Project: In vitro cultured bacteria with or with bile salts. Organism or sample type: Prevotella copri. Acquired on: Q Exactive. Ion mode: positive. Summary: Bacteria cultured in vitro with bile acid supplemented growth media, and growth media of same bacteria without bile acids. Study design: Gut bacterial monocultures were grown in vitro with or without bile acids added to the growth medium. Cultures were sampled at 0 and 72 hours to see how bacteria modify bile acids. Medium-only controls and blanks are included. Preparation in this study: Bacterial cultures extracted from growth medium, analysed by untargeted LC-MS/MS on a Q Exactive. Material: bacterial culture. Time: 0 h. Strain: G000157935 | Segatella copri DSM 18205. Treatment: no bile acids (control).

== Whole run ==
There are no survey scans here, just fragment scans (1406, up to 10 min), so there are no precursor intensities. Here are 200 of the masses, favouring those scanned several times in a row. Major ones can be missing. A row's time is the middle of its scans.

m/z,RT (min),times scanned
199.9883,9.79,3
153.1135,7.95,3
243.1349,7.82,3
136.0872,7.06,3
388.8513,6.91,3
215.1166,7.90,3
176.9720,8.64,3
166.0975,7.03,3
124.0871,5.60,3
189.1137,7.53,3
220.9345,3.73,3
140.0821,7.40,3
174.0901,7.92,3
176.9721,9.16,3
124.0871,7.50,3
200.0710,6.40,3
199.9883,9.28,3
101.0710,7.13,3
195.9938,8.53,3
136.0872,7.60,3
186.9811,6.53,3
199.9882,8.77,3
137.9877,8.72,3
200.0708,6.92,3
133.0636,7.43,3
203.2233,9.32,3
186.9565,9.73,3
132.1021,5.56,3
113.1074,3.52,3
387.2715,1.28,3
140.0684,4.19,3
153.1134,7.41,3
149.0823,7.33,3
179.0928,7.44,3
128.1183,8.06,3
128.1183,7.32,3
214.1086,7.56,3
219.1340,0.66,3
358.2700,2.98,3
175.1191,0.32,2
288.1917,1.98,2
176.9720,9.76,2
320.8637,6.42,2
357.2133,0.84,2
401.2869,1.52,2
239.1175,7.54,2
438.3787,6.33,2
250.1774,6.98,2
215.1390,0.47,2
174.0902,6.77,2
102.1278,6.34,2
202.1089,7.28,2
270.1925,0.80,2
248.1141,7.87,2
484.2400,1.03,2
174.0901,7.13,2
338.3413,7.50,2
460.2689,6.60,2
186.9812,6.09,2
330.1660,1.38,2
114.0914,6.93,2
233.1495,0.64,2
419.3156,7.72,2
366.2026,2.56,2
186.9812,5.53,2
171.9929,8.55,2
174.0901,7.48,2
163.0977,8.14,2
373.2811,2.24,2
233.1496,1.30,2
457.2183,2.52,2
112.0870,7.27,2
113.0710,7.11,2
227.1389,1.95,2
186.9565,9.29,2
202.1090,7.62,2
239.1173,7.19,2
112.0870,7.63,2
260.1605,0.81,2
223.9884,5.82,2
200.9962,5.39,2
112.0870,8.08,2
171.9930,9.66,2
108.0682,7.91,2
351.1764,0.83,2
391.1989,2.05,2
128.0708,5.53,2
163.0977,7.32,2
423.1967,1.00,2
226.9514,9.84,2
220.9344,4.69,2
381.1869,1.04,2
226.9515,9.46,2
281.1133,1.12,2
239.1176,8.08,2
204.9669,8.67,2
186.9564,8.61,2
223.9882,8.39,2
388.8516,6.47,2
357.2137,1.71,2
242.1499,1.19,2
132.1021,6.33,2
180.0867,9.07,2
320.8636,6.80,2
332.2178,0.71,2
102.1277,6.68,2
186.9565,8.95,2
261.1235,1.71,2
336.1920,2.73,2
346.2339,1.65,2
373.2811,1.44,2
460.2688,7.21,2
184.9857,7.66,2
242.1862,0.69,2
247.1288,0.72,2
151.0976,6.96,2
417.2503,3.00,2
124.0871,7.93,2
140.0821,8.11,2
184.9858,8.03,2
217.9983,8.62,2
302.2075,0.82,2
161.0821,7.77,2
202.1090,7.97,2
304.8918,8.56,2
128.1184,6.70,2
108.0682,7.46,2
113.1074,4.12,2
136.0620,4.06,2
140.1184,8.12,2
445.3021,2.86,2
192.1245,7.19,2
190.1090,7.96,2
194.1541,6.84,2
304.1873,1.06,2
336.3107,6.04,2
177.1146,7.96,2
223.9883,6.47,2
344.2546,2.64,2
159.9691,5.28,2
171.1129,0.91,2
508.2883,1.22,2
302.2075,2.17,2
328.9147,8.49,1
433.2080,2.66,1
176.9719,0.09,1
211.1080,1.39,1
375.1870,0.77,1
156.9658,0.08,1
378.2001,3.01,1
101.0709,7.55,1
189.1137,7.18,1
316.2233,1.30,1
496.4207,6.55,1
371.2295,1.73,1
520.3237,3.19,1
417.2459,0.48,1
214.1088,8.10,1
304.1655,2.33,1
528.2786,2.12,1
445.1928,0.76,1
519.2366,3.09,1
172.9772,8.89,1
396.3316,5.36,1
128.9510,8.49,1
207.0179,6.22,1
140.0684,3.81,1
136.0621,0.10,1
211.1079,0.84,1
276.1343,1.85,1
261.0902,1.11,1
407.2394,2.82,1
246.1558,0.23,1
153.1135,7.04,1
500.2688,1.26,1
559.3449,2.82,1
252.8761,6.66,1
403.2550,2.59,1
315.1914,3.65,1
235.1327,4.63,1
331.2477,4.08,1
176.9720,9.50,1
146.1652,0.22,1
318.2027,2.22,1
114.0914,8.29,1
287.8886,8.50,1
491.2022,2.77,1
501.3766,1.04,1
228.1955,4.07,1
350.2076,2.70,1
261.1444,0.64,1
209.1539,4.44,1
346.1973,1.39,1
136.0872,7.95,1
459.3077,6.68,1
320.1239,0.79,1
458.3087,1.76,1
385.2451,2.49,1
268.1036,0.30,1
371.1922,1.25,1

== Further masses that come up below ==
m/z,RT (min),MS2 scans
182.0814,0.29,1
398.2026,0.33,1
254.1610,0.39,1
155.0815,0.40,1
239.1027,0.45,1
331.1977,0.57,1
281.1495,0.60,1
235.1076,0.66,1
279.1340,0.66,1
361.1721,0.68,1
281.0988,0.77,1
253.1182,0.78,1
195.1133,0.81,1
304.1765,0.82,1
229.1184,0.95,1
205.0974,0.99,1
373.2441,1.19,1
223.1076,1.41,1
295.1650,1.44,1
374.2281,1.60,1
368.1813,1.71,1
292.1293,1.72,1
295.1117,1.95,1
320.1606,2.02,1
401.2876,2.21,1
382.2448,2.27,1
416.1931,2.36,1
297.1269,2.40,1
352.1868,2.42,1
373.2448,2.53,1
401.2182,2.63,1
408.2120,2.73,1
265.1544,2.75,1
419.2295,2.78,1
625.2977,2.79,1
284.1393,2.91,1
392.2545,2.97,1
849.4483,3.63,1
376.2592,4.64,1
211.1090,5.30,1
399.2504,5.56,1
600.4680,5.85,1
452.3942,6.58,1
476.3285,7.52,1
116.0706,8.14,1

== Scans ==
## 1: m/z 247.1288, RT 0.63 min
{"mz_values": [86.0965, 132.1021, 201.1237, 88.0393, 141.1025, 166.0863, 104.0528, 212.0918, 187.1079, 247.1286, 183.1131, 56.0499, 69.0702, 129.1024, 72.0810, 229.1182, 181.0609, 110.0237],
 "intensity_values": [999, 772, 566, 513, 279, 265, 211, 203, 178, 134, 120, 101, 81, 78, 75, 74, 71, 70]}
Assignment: Assigned product ions: 201.1237 C9H17N2O3+, 132.1021 C6H14NO2+, 86.0965 C5H12N+. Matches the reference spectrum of aspartylleucine. Formula C10H18N2O5, ion [M+H]+, structure CC(C)CC(NC(=O)C(N)CC(=O)O)C(=O)O. Isomers are not excluded.

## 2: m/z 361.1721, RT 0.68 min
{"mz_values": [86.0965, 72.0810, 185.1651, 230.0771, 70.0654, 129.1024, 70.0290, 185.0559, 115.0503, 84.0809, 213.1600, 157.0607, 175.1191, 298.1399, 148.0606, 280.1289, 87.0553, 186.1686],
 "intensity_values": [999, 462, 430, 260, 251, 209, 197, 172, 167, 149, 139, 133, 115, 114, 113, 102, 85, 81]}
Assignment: Fragment formulas: 230.0771 C8H12N3O5+, 185.1651 C10H21N2O+, 86.0965 C5H12N+, 72.0810 C4H10N+. Tentatively Leu-Asn-Asp, CC(C)CC(N)C(=O)NC(CC(N)=O)C(=O)NC(CC(=O)O)C(=O)O or a related isomer (C14H24N4O7, [M+H]+). Confidence 0.51.

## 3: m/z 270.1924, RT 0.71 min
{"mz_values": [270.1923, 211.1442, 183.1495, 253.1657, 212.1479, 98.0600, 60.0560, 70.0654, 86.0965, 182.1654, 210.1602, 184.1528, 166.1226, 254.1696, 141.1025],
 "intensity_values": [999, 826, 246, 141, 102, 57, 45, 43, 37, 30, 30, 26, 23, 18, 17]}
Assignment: Losses from the precursor: NH3 to 253.1657. Fragment formulas: 253.1657 C12H21N4O2+, 211.1442 C11H19N2O2+, 183.1495 C10H19N2O+, 98.0600 C5H8NO+, 86.0965 C5H12N+, 70.0654 C4H8N+. Tentatively cyclo(L-Leu-Arg), CC(C)CC1NC(=O)C(CCCNC(=N)N)NC1=O or a related isomer (C12H23N5O2, [M+H]+). Confidence 0.51. Class: Carboxylic acids and derivatives.
Structure candidates for C12H23N5O2 [M+H]+, most likely first: cyclo(L-Leu-Arg), CC(C)CC1NC(=O)C(CCCNC(=N)N)NC1=O (0.36); CCC(C)C1NC(=O)C(CCCNC(=N)N)NC1=O (in silico) (0.08); something else (0.56)

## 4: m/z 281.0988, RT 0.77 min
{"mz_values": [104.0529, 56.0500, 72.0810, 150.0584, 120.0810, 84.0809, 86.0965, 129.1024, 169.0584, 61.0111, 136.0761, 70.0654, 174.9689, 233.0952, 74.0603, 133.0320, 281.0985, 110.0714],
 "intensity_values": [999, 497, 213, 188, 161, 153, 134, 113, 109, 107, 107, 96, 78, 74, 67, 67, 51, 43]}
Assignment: Peaks explained: 104.0529 C4H10NS+, 56.0500 C3H6N+. Likely H-met-met-oh, CSCCC(N)C(=O)NC(CCSC)C(=O)O or a close isomer (C10H20N2O3S2, [M+H]+). Confidence 0.76.

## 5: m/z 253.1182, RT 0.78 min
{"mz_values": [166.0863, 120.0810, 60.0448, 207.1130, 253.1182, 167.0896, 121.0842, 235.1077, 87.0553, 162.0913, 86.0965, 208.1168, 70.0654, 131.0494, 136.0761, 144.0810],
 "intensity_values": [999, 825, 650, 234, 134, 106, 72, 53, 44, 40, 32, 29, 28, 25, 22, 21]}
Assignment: Assigned ions: 235.1077 C12H15N2O3+, 207.1130 C11H15N2O2+, 166.0863 C9H12NO2+, 120.0810 C8H10N+, 87.0553 C3H7N2O+, 60.0448 C2H6NO+. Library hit: Ser-phe; C12H16N2O4; [M+H]+; NC(CO)C(=O)NC(Cc1ccccc1)C(=O)O.

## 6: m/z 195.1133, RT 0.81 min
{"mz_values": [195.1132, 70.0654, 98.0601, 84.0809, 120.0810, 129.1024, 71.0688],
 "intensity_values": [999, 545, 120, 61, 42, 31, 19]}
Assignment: Peaks explained: 98.0601 C5H8NO+, 70.0654 C4H8N+. Tentatively O=C1C2CCCN2C(=O)C2CCCN12 or a related isomer (C10H14N2O2, [M+H]+). Confidence 0.62.

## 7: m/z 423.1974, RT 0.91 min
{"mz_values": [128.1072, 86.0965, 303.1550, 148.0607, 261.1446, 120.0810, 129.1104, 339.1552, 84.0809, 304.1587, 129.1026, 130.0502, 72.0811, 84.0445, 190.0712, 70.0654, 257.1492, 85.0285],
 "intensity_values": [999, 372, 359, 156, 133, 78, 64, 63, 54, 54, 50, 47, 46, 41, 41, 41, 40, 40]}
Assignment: Losses from the precursor: C6H10O5 to 261.1446. Peaks explained: 303.1550 C13H23N2O6+, 148.0607 C5H10NO4+, 128.1072 C7H14NO+, 86.0965 C5H12N+. Tentatively N-Fructosyl isoleucylglutamate, CCC(C)C(NCC1(O)OCC(O)C(O)C1O)C(=O)NC(CCC(=O)O)C(=O)O or a related isomer (C17H30N2O10, [M+H]+). Confidence 0.55.
Structure candidates for C17H30N2O10 [M+H]+, most likely first: N-Fructosyl isoleucylglutamate, CCC(C)C(NCC1(O)OCC(O)C(O)C1O)C(=O)NC(CCC(=O)O)C(=O)O (0.17); something else (0.83)

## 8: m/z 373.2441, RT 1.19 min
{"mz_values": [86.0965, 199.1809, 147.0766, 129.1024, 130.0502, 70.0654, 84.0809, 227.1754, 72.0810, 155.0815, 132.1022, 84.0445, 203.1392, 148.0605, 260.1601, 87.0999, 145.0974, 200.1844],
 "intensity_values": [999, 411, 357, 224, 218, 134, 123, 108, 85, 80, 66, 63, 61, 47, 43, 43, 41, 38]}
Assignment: Tentatively Ile-Ile-Gln, CCC(C)C(N)C(=O)NC(C(=O)NC(CCC(N)=O)C(=O)O)C(C)CC or a related isomer (C17H32N4O5, [M+H]+). Confidence 0.52.
Structure candidates for C17H32N4O5 [M+H]+, most likely first: Ile-Ile-Gln, CCC(C)C(N)C(=O)NC(C(=O)NC(CCC(N)=O)C(=O)O)C(C)CC (0.12); Ile-Leu-Gln, CCC(C)C(N)C(=O)NC(CC(C)C)C(=O)NC(CCC(N)=O)C(=O)O (0.04); Leu-Leu-Gln, CC(C)CC(N)C(=O)NC(CC(C)C)C(=O)NC(CCC(N)=O)C(=O)O (0.03); something else (0.81)

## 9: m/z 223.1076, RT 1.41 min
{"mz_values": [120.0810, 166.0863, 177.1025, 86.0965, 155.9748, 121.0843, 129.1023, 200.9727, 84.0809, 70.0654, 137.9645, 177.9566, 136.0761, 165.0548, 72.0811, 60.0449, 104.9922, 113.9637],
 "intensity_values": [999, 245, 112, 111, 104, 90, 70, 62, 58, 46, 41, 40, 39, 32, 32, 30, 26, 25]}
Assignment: Neutral losses: CH2O2 (formic acid (or H2O + CO)) to 177.1025. Diagnostic: 120.0810 phenylalanine immonium. Tentative: Glycyl-L-phenylalanine (C11H14N2O3, [M+H]+), OC(=O)C(Cc1ccccc1)NC(=O)CN, or a close isomer.

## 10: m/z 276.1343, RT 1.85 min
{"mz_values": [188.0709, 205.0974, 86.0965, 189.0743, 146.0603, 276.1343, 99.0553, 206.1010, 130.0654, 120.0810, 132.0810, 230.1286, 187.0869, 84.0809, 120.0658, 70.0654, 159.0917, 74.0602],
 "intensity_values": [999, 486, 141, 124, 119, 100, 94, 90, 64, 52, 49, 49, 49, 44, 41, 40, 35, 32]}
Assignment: Fragments: 205.0974 C11H13N2O2+, 188.0709 C11H10NO2+. Likely Alanyl-tryptophan, CC(N)C(=O)NC(Cc1c[nH]c2ccccc12)C(=O)O or a close isomer (C14H17N3O3, [M+H]+). Confidence 0.73.

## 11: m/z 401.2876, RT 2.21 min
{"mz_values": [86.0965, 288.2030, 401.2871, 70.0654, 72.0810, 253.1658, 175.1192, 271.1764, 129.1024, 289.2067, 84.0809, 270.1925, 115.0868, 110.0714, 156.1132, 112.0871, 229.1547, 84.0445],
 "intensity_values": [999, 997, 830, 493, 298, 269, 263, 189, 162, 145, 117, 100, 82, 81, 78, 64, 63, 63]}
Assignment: Peaks explained: 288.2030 C12H26N5O3+, 86.0965 C5H12N+, 72.0810 C4H10N+, 70.0654 C4H8N+. Tentatively Ile-Arg-Leu, CCC(C)C(N)C(=O)NC(CCCN=C(N)N)C(=O)NC(CC(C)C)C(=O)O or a related isomer (C18H36N6O4, [M+H]+). Confidence 0.52.

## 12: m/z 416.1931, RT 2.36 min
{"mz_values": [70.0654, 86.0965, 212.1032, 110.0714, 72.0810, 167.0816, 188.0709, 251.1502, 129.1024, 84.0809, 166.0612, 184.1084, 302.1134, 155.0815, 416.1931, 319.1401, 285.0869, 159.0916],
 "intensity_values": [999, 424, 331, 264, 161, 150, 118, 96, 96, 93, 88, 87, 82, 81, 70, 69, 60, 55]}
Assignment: Tentatively NC(=O)CC(NC(=O)C1CCCN1)C(=O)NC(Cc1c[nH]c2ccccc12)C(=O)O or a related isomer (C20H25N5O5, [M+H]+). Confidence 0.68. Class: Carboxylic acids and derivatives.

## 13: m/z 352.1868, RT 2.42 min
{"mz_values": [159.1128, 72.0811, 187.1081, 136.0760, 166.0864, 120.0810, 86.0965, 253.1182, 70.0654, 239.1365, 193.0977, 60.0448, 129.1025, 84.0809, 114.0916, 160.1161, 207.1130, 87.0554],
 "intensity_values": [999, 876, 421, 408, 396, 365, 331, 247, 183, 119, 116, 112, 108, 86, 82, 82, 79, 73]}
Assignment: Fragments: 159.1128 C7H15N2O2+, 72.0811 C4H10N+. Tentatively Val-Ser-Phe, CC(C)C(N)C(=O)NC(CO)C(=O)NC(Cc1ccccc1)C(=O)O or a related isomer (C17H25N3O5, [M+H]+). Confidence 0.70.

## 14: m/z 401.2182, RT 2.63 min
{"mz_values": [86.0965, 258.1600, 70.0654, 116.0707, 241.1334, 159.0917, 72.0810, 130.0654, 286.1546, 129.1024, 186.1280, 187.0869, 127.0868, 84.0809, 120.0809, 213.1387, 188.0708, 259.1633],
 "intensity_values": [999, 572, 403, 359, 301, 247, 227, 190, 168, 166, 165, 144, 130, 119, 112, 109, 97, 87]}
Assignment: Assigned ions: 258.1600 C15H20N3O+, 86.0965 C5H12N+. Likely CC(C)C(NC(=O)C(N)Cc1c[nH]c2ccccc12)C(=O)N1CCCC1C(=O)O or a close isomer (C21H28N4O4, [M+H]+). Confidence 0.74.

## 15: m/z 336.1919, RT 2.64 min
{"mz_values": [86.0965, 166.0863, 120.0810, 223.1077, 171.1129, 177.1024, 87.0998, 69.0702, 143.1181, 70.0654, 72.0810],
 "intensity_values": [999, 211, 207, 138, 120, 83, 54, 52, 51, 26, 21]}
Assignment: Assigned ions: 166.0863 C9H12NO2+, 86.0965 C5H12N+. Tentatively Ile-Gly-Phe, CCC(C)C(N)C(=O)NCC(=O)NC(Cc1ccccc1)C(=O)O or a related isomer (C17H25N3O4, [M+H]+). Confidence 0.61. Class: Polypeptides.

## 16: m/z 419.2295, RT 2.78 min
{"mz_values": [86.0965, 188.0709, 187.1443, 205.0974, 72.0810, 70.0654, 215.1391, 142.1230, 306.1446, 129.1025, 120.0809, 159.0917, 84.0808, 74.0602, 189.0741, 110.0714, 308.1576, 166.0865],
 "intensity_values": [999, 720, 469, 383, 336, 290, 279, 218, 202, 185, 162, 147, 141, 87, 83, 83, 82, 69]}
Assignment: Fragments: 188.0709 C11H10NO2+, 86.0965 C5H12N+. Tentatively CCC(C)C(N)C(=O)NC(C(=O)NC(Cc1c[nH]c2ccccc12)C(=O)O)C(C)O or a related isomer (C21H30N4O5, [M+H]+). Confidence 0.52.
Structure candidates for C21H30N4O5 [M+H]+, most likely first: CCC(C)C(N)C(=O)NC(C(=O)NC(Cc1c[nH]c2ccccc12)C(=O)O)C(C)O (0.34); CCC(C)C(NC(=O)C(N)C(C)O)C(=O)NC(Cc1c[nH]c2ccccc12)C(=O)O (0.03); something else (0.63)

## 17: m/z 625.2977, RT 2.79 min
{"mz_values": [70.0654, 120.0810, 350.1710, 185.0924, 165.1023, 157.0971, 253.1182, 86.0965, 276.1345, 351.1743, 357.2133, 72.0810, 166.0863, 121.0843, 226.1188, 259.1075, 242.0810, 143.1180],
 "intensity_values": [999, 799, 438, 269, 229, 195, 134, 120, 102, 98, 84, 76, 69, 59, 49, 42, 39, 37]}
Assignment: Fragment formulas: 350.1710 C17H24N3O5+, 185.0924 C8H13N2O3+, 165.1023 C9H13N2O+, 157.0971 C7H13N2O2+, 120.0810 C8H10N+, 70.0654 C4H8N+. Tentatively NC(=O)CCC(NC(=O)C(N)Cc1ccccc1)C(=O)N1CCCC1C(=O)NC(CO)C(=O)NC(Cc1ccccc1)C(=O)O or a related isomer (C31H40N6O8, [M+H]+). Confidence 0.61. Class: Carboxylic acids and derivatives.

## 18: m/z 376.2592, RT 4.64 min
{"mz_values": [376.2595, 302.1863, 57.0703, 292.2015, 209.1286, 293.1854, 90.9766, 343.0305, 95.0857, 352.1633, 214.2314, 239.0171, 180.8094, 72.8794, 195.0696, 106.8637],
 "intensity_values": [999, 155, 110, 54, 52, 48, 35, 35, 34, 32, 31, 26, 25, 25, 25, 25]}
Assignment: Assigned product ions: 302.1863 C17H24N3O2+, 292.2015 C16H26N3O2+, 209.1286 C11H17N2O2+, 57.0703 C4H9+. [M+H]+ of C21H33N3O3; best candidate, uncertain: CC(C)(C)C(=O)Nc1cc(NC(=O)C(C)(C)C)cc(NC(=O)C(C)(C)C)c1. Confidence 0.66.
Structure candidates for C21H33N3O3 [M+H]+, most likely first: CC(C)(C)C(=O)Nc1cc(NC(=O)C(C)(C)C)cc(NC(=O)C(C)(C)C)c1 (0.66); something else (0.34)

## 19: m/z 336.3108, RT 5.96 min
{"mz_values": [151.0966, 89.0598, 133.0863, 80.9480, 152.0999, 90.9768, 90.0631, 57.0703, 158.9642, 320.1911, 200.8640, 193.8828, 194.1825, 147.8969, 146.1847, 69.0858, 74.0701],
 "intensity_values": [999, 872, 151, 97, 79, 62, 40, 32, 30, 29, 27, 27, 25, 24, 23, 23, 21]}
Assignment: Likely Triethylene Glycol Monododecyl Ether, CCCCCCCCCCCCOCCOCCOCCO or a close isomer (C18H38O4, [M+NH4]+). Confidence 0.78.

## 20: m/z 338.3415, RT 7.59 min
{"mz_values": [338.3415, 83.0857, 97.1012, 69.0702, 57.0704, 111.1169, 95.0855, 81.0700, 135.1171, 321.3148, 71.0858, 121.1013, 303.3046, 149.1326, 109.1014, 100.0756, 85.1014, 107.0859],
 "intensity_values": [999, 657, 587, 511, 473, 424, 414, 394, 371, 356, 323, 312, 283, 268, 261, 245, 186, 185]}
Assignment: Fragment formulas: 97.1012 C7H13+, 83.0857 C6H11+, 69.0702 C5H9+, 57.0704 C4H9+. C22H43NO, seen as [M+H]+: FA 22:1 amide. Double-bond position and branching are not determined.

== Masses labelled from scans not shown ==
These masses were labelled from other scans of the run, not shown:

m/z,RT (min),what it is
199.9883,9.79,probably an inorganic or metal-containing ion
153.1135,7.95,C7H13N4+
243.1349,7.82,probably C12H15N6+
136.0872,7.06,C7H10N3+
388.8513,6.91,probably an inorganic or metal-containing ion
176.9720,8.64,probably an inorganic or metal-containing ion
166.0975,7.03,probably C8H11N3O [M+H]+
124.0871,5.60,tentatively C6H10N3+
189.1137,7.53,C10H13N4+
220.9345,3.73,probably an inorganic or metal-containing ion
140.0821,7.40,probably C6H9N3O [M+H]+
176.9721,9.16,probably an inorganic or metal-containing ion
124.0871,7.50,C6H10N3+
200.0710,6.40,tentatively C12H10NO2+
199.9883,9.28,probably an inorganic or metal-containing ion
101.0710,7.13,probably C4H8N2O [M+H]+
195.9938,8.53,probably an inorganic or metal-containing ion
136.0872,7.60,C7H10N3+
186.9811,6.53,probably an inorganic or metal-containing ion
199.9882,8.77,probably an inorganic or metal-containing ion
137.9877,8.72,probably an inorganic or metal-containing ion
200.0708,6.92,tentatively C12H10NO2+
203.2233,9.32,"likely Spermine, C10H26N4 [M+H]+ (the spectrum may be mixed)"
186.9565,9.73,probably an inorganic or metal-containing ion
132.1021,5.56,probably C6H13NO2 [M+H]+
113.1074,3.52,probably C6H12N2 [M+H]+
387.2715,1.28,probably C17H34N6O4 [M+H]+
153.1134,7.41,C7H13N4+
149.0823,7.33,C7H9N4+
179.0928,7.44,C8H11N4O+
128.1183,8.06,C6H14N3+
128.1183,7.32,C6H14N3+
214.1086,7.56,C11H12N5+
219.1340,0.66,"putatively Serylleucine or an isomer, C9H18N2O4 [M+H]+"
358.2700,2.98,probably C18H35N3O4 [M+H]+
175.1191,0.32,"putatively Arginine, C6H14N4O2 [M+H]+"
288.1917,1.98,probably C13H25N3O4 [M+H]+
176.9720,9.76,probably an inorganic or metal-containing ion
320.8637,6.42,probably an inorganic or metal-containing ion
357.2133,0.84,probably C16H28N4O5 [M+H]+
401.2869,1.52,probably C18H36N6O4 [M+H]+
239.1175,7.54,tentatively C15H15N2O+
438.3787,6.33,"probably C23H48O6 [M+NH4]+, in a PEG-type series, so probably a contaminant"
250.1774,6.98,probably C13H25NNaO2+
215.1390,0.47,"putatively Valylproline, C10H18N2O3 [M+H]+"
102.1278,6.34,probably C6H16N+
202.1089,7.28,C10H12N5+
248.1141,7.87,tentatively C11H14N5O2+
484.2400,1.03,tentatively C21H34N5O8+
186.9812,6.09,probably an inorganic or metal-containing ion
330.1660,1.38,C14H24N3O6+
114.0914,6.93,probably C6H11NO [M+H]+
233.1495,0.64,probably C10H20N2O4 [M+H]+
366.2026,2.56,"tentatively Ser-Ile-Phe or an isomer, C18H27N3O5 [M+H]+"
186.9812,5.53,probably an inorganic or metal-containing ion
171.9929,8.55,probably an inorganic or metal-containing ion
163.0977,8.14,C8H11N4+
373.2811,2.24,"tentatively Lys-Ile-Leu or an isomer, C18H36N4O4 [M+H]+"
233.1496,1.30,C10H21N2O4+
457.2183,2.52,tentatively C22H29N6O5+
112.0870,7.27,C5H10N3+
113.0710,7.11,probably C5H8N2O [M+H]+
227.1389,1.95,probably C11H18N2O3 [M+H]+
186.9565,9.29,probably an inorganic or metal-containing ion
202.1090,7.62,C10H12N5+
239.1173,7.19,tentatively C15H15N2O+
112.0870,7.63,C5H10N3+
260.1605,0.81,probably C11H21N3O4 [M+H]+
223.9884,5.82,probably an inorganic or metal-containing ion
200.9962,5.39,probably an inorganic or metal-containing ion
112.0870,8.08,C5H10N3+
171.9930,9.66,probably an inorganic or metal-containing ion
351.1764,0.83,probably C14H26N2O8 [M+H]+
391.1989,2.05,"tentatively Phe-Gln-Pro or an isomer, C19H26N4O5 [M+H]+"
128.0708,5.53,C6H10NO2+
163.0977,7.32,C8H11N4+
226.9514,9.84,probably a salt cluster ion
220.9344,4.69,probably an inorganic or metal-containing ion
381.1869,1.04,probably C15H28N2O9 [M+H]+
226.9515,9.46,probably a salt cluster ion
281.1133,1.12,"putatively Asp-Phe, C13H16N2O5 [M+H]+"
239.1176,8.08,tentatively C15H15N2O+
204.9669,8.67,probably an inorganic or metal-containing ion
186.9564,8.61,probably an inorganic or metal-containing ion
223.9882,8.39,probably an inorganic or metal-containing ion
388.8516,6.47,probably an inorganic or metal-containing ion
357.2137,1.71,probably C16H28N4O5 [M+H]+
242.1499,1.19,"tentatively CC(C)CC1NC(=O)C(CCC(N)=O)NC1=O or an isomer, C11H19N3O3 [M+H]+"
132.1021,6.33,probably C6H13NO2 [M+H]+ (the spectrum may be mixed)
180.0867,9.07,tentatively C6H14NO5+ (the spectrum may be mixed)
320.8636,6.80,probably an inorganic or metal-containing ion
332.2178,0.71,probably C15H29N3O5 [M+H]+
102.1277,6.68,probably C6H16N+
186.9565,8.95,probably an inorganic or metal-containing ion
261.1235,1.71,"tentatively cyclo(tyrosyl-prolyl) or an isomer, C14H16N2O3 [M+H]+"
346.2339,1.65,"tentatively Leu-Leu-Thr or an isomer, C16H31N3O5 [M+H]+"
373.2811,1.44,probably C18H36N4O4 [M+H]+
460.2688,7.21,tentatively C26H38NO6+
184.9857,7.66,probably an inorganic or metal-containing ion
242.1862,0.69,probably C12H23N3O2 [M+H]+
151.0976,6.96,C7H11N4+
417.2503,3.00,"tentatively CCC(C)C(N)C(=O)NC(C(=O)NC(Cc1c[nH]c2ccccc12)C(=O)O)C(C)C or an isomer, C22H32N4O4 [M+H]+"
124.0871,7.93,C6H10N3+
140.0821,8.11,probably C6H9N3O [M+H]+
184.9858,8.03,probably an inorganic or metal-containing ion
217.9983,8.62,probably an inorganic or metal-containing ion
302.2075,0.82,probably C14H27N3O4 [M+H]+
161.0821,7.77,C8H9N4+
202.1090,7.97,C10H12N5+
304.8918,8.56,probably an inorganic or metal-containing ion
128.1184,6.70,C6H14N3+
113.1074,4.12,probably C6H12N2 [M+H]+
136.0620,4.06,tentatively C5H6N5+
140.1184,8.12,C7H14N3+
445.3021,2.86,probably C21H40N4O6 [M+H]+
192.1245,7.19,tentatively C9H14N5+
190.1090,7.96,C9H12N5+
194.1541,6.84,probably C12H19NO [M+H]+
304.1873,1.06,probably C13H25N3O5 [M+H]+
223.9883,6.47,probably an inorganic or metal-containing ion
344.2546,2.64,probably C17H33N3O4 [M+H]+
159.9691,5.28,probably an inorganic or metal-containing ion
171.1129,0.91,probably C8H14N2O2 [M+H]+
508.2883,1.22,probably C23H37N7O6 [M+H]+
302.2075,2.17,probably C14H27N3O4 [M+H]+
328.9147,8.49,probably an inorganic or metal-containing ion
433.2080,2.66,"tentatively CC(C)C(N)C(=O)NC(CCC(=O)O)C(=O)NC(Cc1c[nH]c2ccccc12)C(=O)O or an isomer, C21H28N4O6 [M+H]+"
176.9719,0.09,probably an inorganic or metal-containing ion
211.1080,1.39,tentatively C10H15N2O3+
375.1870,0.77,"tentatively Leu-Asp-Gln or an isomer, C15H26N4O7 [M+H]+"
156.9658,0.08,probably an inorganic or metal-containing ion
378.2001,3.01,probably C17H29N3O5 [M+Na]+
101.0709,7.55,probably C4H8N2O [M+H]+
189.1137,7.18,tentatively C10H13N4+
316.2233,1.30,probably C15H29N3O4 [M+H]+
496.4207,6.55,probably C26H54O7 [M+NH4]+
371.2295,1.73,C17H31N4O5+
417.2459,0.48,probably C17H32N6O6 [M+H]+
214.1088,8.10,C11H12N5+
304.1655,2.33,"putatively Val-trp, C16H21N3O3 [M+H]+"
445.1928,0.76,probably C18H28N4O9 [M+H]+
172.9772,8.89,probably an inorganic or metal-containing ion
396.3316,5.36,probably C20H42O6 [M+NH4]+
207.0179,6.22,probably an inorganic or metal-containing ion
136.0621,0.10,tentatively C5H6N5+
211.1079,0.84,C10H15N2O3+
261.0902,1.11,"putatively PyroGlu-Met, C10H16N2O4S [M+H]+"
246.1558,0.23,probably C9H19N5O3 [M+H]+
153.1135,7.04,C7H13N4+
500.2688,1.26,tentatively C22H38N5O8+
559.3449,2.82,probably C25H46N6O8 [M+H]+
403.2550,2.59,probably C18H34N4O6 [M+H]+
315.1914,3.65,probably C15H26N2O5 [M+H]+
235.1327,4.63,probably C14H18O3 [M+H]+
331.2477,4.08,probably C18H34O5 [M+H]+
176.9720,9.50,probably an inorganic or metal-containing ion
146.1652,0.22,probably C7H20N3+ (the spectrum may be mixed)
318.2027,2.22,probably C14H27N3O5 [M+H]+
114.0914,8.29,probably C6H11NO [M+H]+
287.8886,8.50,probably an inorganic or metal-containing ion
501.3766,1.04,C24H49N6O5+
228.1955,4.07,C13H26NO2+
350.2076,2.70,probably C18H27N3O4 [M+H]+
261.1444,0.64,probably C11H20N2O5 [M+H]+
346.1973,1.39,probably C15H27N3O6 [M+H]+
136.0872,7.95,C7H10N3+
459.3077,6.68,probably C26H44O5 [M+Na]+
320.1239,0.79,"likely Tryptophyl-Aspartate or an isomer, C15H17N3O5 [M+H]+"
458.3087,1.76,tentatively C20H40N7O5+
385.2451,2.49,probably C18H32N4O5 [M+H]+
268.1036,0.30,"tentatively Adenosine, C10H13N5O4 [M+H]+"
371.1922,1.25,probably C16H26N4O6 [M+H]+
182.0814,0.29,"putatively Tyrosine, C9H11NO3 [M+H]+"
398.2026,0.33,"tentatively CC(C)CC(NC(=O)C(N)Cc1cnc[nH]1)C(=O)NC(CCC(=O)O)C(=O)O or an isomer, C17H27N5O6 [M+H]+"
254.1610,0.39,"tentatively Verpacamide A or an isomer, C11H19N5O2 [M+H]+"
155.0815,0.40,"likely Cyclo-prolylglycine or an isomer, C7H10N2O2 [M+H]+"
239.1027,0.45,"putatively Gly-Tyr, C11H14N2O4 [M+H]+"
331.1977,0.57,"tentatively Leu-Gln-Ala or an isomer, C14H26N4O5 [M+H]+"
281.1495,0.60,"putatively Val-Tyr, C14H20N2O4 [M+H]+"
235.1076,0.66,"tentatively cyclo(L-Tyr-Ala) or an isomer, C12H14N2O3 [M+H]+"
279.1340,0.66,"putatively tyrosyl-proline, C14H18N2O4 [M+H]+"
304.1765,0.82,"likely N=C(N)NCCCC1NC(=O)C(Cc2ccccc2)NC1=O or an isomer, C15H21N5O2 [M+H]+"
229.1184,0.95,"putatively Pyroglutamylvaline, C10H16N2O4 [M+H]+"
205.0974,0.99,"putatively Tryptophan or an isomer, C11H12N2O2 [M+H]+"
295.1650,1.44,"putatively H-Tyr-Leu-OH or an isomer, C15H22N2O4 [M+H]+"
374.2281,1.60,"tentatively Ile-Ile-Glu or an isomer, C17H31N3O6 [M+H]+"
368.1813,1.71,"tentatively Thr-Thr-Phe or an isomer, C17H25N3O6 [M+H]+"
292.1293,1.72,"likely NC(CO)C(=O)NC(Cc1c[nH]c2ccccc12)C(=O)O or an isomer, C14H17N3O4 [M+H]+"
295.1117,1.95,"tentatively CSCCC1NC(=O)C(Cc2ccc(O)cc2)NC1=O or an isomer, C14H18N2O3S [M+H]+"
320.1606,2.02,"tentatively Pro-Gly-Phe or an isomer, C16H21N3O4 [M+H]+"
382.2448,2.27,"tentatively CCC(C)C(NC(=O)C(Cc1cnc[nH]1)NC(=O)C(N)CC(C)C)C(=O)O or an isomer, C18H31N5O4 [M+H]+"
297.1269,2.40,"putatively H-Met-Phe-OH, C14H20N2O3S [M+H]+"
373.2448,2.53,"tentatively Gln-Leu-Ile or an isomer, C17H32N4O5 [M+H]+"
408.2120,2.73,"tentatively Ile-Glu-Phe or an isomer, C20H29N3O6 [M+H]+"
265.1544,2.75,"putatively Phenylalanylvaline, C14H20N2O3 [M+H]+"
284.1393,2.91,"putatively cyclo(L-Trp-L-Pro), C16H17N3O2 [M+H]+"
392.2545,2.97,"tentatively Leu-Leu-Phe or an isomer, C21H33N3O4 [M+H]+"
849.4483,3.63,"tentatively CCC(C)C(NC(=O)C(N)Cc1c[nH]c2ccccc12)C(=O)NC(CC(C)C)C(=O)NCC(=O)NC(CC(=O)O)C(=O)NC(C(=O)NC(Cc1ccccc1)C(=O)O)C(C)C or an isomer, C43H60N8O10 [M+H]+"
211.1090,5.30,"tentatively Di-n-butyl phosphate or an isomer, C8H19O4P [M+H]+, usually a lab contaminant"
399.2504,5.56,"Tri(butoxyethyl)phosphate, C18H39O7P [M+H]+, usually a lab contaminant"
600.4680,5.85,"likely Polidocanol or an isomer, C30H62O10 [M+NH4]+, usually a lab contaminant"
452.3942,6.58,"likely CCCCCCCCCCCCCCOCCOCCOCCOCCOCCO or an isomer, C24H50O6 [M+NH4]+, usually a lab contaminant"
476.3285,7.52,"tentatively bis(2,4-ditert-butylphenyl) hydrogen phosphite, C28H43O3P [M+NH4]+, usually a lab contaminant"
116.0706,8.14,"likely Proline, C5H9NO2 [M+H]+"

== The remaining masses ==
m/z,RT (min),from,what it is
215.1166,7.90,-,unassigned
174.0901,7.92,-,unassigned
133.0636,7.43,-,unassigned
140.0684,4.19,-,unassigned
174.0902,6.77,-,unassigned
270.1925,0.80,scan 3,"tentatively cyclo(L-Leu-Arg) or an isomer, C12H23N5O2 [M+H]+"
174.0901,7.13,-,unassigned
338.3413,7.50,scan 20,"putatively FA 22:1 amide, C22H43NO [M+H]+, usually a lab contaminant"
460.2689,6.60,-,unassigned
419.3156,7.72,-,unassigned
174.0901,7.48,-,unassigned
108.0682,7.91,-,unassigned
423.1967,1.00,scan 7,"tentatively N-Fructosyl isoleucylglutamate or an isomer, C17H30N2O10 [M+H]+"
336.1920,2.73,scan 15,"tentatively Ile-Gly-Phe or an isomer, C17H25N3O4 [M+H]+"
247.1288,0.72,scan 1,"putatively aspartylleucine or an isomer, C10H18N2O5 [M+H]+"
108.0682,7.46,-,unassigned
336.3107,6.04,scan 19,"likely Triethylene Glycol Monododecyl Ether or an isomer, C18H38O4 [M+NH4]+, usually a lab contaminant"
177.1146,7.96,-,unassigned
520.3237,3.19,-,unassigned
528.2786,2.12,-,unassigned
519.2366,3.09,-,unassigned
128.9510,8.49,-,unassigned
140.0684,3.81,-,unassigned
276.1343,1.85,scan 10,"likely Alanyl-tryptophan or an isomer, C14H17N3O3 [M+H]+"
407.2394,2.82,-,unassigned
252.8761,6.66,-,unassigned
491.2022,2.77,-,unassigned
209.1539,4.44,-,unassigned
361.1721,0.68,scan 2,"tentatively Leu-Asn-Asp or an isomer, C14H24N4O7 [M+H]+"
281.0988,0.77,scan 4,"likely H-met-met-oh or an isomer, C10H20N2O3S2 [M+H]+"
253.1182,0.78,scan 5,"putatively Ser-phe, C12H16N2O4 [M+H]+"
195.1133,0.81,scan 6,"tentatively O=C1C2CCCN2C(=O)C2CCCN12 or an isomer, C10H14N2O2 [M+H]+"
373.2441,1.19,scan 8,"tentatively Ile-Ile-Gln or an isomer, C17H32N4O5 [M+H]+"
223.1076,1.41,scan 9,"tentatively Glycyl-L-phenylalanine or an isomer, C11H14N2O3 [M+H]+"
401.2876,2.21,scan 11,"tentatively Ile-Arg-Leu or an isomer, C18H36N6O4 [M+H]+"
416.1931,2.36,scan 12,"tentatively NC(=O)CC(NC(=O)C1CCCN1)C(=O)NC(Cc1c[nH]c2ccccc12)C(=O)O or an isomer, C20H25N5O5 [M+H]+"
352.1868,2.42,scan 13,"tentatively Val-Ser-Phe or an isomer, C17H25N3O5 [M+H]+"
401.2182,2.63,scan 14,"likely CC(C)C(NC(=O)C(N)Cc1c[nH]c2ccccc12)C(=O)N1CCCC1C(=O)O or an isomer, C21H28N4O4 [M+H]+"
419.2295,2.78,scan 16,"tentatively CCC(C)C(N)C(=O)NC(C(=O)NC(Cc1c[nH]c2ccccc12)C(=O)O)C(C)O or an isomer, C21H30N4O5 [M+H]+"
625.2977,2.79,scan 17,"tentatively NC(=O)CCC(NC(=O)C(N)Cc1ccccc1)C(=O)N1CCCC1C(=O)NC(CO)C(=O)NC(Cc1ccccc1)C(=O)O or an isomer, C31H40N6O8 [M+H]+"
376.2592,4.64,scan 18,"tentatively CC(C)(C)C(=O)Nc1cc(NC(=O)C(C)(C)C)cc(NC(=O)C(C)(C)C)c1, C21H33N3O3 [M+H]+, usually a lab contaminant"

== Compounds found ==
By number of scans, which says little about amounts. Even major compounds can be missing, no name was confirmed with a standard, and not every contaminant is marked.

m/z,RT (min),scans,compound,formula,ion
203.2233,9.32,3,likely Spermine (the spectrum may be mixed),C10H26N4,[M+H]+
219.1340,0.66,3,putatively Serylleucine or an isomer,C9H18N2O4,[M+H]+
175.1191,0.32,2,putatively Arginine,C6H14N4O2,[M+H]+
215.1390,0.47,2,putatively Valylproline,C10H18N2O3,[M+H]+
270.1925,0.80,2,tentatively cyclo(L-Leu-Arg) or an isomer,C12H23N5O2,[M+H]+
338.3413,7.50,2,"putatively FA 22:1 amide, usually a lab contaminant",C22H43NO,[M+H]+
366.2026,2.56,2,tentatively Ser-Ile-Phe or an isomer,C18H27N3O5,[M+H]+
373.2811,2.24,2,tentatively Lys-Ile-Leu or an isomer,C18H36N4O4,[M+H]+
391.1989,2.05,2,tentatively Phe-Gln-Pro or an isomer,C19H26N4O5,[M+H]+
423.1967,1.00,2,tentatively N-Fructosyl isoleucylglutamate or an isomer,C17H30N2O10,[M+H]+
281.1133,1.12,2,putatively Asp-Phe,C13H16N2O5,[M+H]+
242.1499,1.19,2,tentatively CC(C)CC1NC(=O)C(CCC(N)=O)NC1=O or an isomer,C11H19N3O3,[M+H]+
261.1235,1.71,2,tentatively cyclo(tyrosyl-prolyl) or an isomer,C14H16N2O3,[M+H]+
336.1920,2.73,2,tentatively Ile-Gly-Phe or an isomer,C17H25N3O4,[M+H]+
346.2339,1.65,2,tentatively Leu-Leu-Thr or an isomer,C16H31N3O5,[M+H]+
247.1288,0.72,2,putatively aspartylleucine or an isomer,C10H18N2O5,[M+H]+
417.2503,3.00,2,tentatively CCC(C)C(N)C(=O)NC(C(=O)NC(Cc1c[nH]c2ccccc12)C(=O)O)C(C)C or an isomer,C22H32N4O4,[M+H]+
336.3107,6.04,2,"likely Triethylene Glycol Monododecyl Ether or an isomer, usually a lab contaminant",C18H38O4,[M+NH4]+
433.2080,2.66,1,tentatively CC(C)C(N)C(=O)NC(CCC(=O)O)C(=O)NC(Cc1c[nH]c2ccccc12)C(=O)O or an isomer,C21H28N4O6,[M+H]+
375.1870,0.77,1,tentatively Leu-Asp-Gln or an isomer,C15H26N4O7,[M+H]+
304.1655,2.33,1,putatively Val-trp,C16H21N3O3,[M+H]+
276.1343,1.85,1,likely Alanyl-tryptophan or an isomer,C14H17N3O3,[M+H]+
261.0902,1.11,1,putatively PyroGlu-Met,C10H16N2O4S,[M+H]+
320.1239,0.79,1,likely Tryptophyl-Aspartate or an isomer,C15H17N3O5,[M+H]+
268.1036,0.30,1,tentatively Adenosine,C10H13N5O4,[M+H]+
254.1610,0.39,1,tentatively Verpacamide A or an isomer,C11H19N5O2,[M+H]+
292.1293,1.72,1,likely NC(CO)C(=O)NC(Cc1c[nH]c2ccccc12)C(=O)O or an isomer,C14H17N3O4,[M+H]+
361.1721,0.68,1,tentatively Leu-Asn-Asp or an isomer,C14H24N4O7,[M+H]+
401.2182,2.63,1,likely CC(C)C(NC(=O)C(N)Cc1c[nH]c2ccccc12)C(=O)N1CCCC1C(=O)O or an isomer,C21H28N4O4,[M+H]+
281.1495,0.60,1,putatively Val-Tyr,C14H20N2O4,[M+H]+
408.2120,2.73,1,tentatively Ile-Glu-Phe or an isomer,C20H29N3O6,[M+H]+
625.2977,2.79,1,tentatively NC(=O)CCC(NC(=O)C(N)Cc1ccccc1)C(=O)N1CCCC1C(=O)NC(CO)C(=O)NC(Cc1ccccc1)C(=O)O or an isomer,C31H40N6O8,[M+H]+
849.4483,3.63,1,tentatively CCC(C)C(NC(=O)C(N)Cc1c[nH]c2ccccc12)C(=O)NC(CC(C)C)C(=O)NCC(=O)NC(CC(=O)O)C(=O)NC(C(=O)NC(Cc1ccccc1)C(=O)O)C(C)C or an isomer,C43H60N8O10,[M+H]+
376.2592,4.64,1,"tentatively CC(C)(C)C(=O)Nc1cc(NC(=O)C(C)(C)C)cc(NC(=O)C(C)(C)C)c1, usually a lab contaminant",C21H33N3O3,[M+H]+
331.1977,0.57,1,tentatively Leu-Gln-Ala or an isomer,C14H26N4O5,[M+H]+
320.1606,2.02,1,tentatively Pro-Gly-Phe or an isomer,C16H21N3O4,[M+H]+
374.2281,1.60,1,tentatively Ile-Ile-Glu or an isomer,C17H31N3O6,[M+H]+
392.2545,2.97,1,tentatively Leu-Leu-Phe or an isomer,C21H33N3O4,[M+H]+
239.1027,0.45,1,putatively Gly-Tyr,C11H14N2O4,[M+H]+
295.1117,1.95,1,tentatively CSCCC1NC(=O)C(Cc2ccc(O)cc2)NC1=O or an isomer,C14H18N2O3S,[M+H]+
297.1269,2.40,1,putatively H-Met-Phe-OH,C14H20N2O3S,[M+H]+
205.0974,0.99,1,putatively Tryptophan or an isomer,C11H12N2O2,[M+H]+
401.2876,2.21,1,tentatively Ile-Arg-Leu or an isomer,C18H36N6O4,[M+H]+
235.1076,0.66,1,tentatively cyclo(L-Tyr-Ala) or an isomer,C12H14N2O3,[M+H]+
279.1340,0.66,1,putatively tyrosyl-proline,C14H18N2O4,[M+H]+
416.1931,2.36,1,tentatively NC(=O)CC(NC(=O)C1CCCN1)C(=O)NC(Cc1c[nH]c2ccccc12)C(=O)O or an isomer,C20H25N5O5,[M+H]+
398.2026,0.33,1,tentatively CC(C)CC(NC(=O)C(N)Cc1cnc[nH]1)C(=O)NC(CCC(=O)O)C(=O)O or an isomer,C17H27N5O6,[M+H]+
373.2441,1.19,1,tentatively Ile-Ile-Gln or an isomer,C17H32N4O5,[M+H]+
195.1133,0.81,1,tentatively O=C1C2CCCN2C(=O)C2CCCN12 or an isomer,C10H14N2O2,[M+H]+
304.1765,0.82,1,likely N=C(N)NCCCC1NC(=O)C(Cc2ccccc2)NC1=O or an isomer,C15H21N5O2,[M+H]+
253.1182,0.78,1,putatively Ser-phe,C12H16N2O4,[M+H]+
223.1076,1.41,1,tentatively Glycyl-L-phenylalanine or an isomer,C11H14N2O3,[M+H]+
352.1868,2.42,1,tentatively Val-Ser-Phe or an isomer,C17H25N3O5,[M+H]+
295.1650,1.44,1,putatively H-Tyr-Leu-OH or an isomer,C15H22N2O4,[M+H]+
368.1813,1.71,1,tentatively Thr-Thr-Phe or an isomer,C17H25N3O6,[M+H]+
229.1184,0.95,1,putatively Pyroglutamylvaline,C10H16N2O4,[M+H]+
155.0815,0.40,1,likely Cyclo-prolylglycine or an isomer,C7H10N2O2,[M+H]+
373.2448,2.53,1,tentatively Gln-Leu-Ile or an isomer,C17H32N4O5,[M+H]+
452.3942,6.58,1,"likely CCCCCCCCCCCCCCOCCOCCOCCOCCOCCO or an isomer, usually a lab contaminant",C24H50O6,[M+NH4]+
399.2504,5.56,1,"Tri(butoxyethyl)phosphate, usually a lab contaminant",C18H39O7P,[M+H]+
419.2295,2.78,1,tentatively CCC(C)C(N)C(=O)NC(C(=O)NC(Cc1c[nH]c2ccccc12)C(=O)O)C(C)O or an isomer,C21H30N4O5,[M+H]+
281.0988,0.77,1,likely H-met-met-oh or an isomer,C10H20N2O3S2,[M+H]+
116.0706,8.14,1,likely Proline,C5H9NO2,[M+H]+
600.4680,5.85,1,"likely Polidocanol or an isomer, usually a lab contaminant",C30H62O10,[M+NH4]+
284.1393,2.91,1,putatively cyclo(L-Trp-L-Pro),C16H17N3O2,[M+H]+
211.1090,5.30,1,"tentatively Di-n-butyl phosphate or an isomer, usually a lab contaminant",C8H19O4P,[M+H]+
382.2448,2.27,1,tentatively CCC(C)C(NC(=O)C(Cc1cnc[nH]1)NC(=O)C(N)CC(C)C)C(=O)O or an isomer,C18H31N5O4,[M+H]+
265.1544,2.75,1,putatively Phenylalanylvaline,C14H20N2O3,[M+H]+
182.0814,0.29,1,putatively Tyrosine,C9H11NO3,[M+H]+
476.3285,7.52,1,"tentatively bis(2,4-ditert-butylphenyl) hydrogen phosphite, usually a lab contaminant",C28H43O3P,[M+NH4]+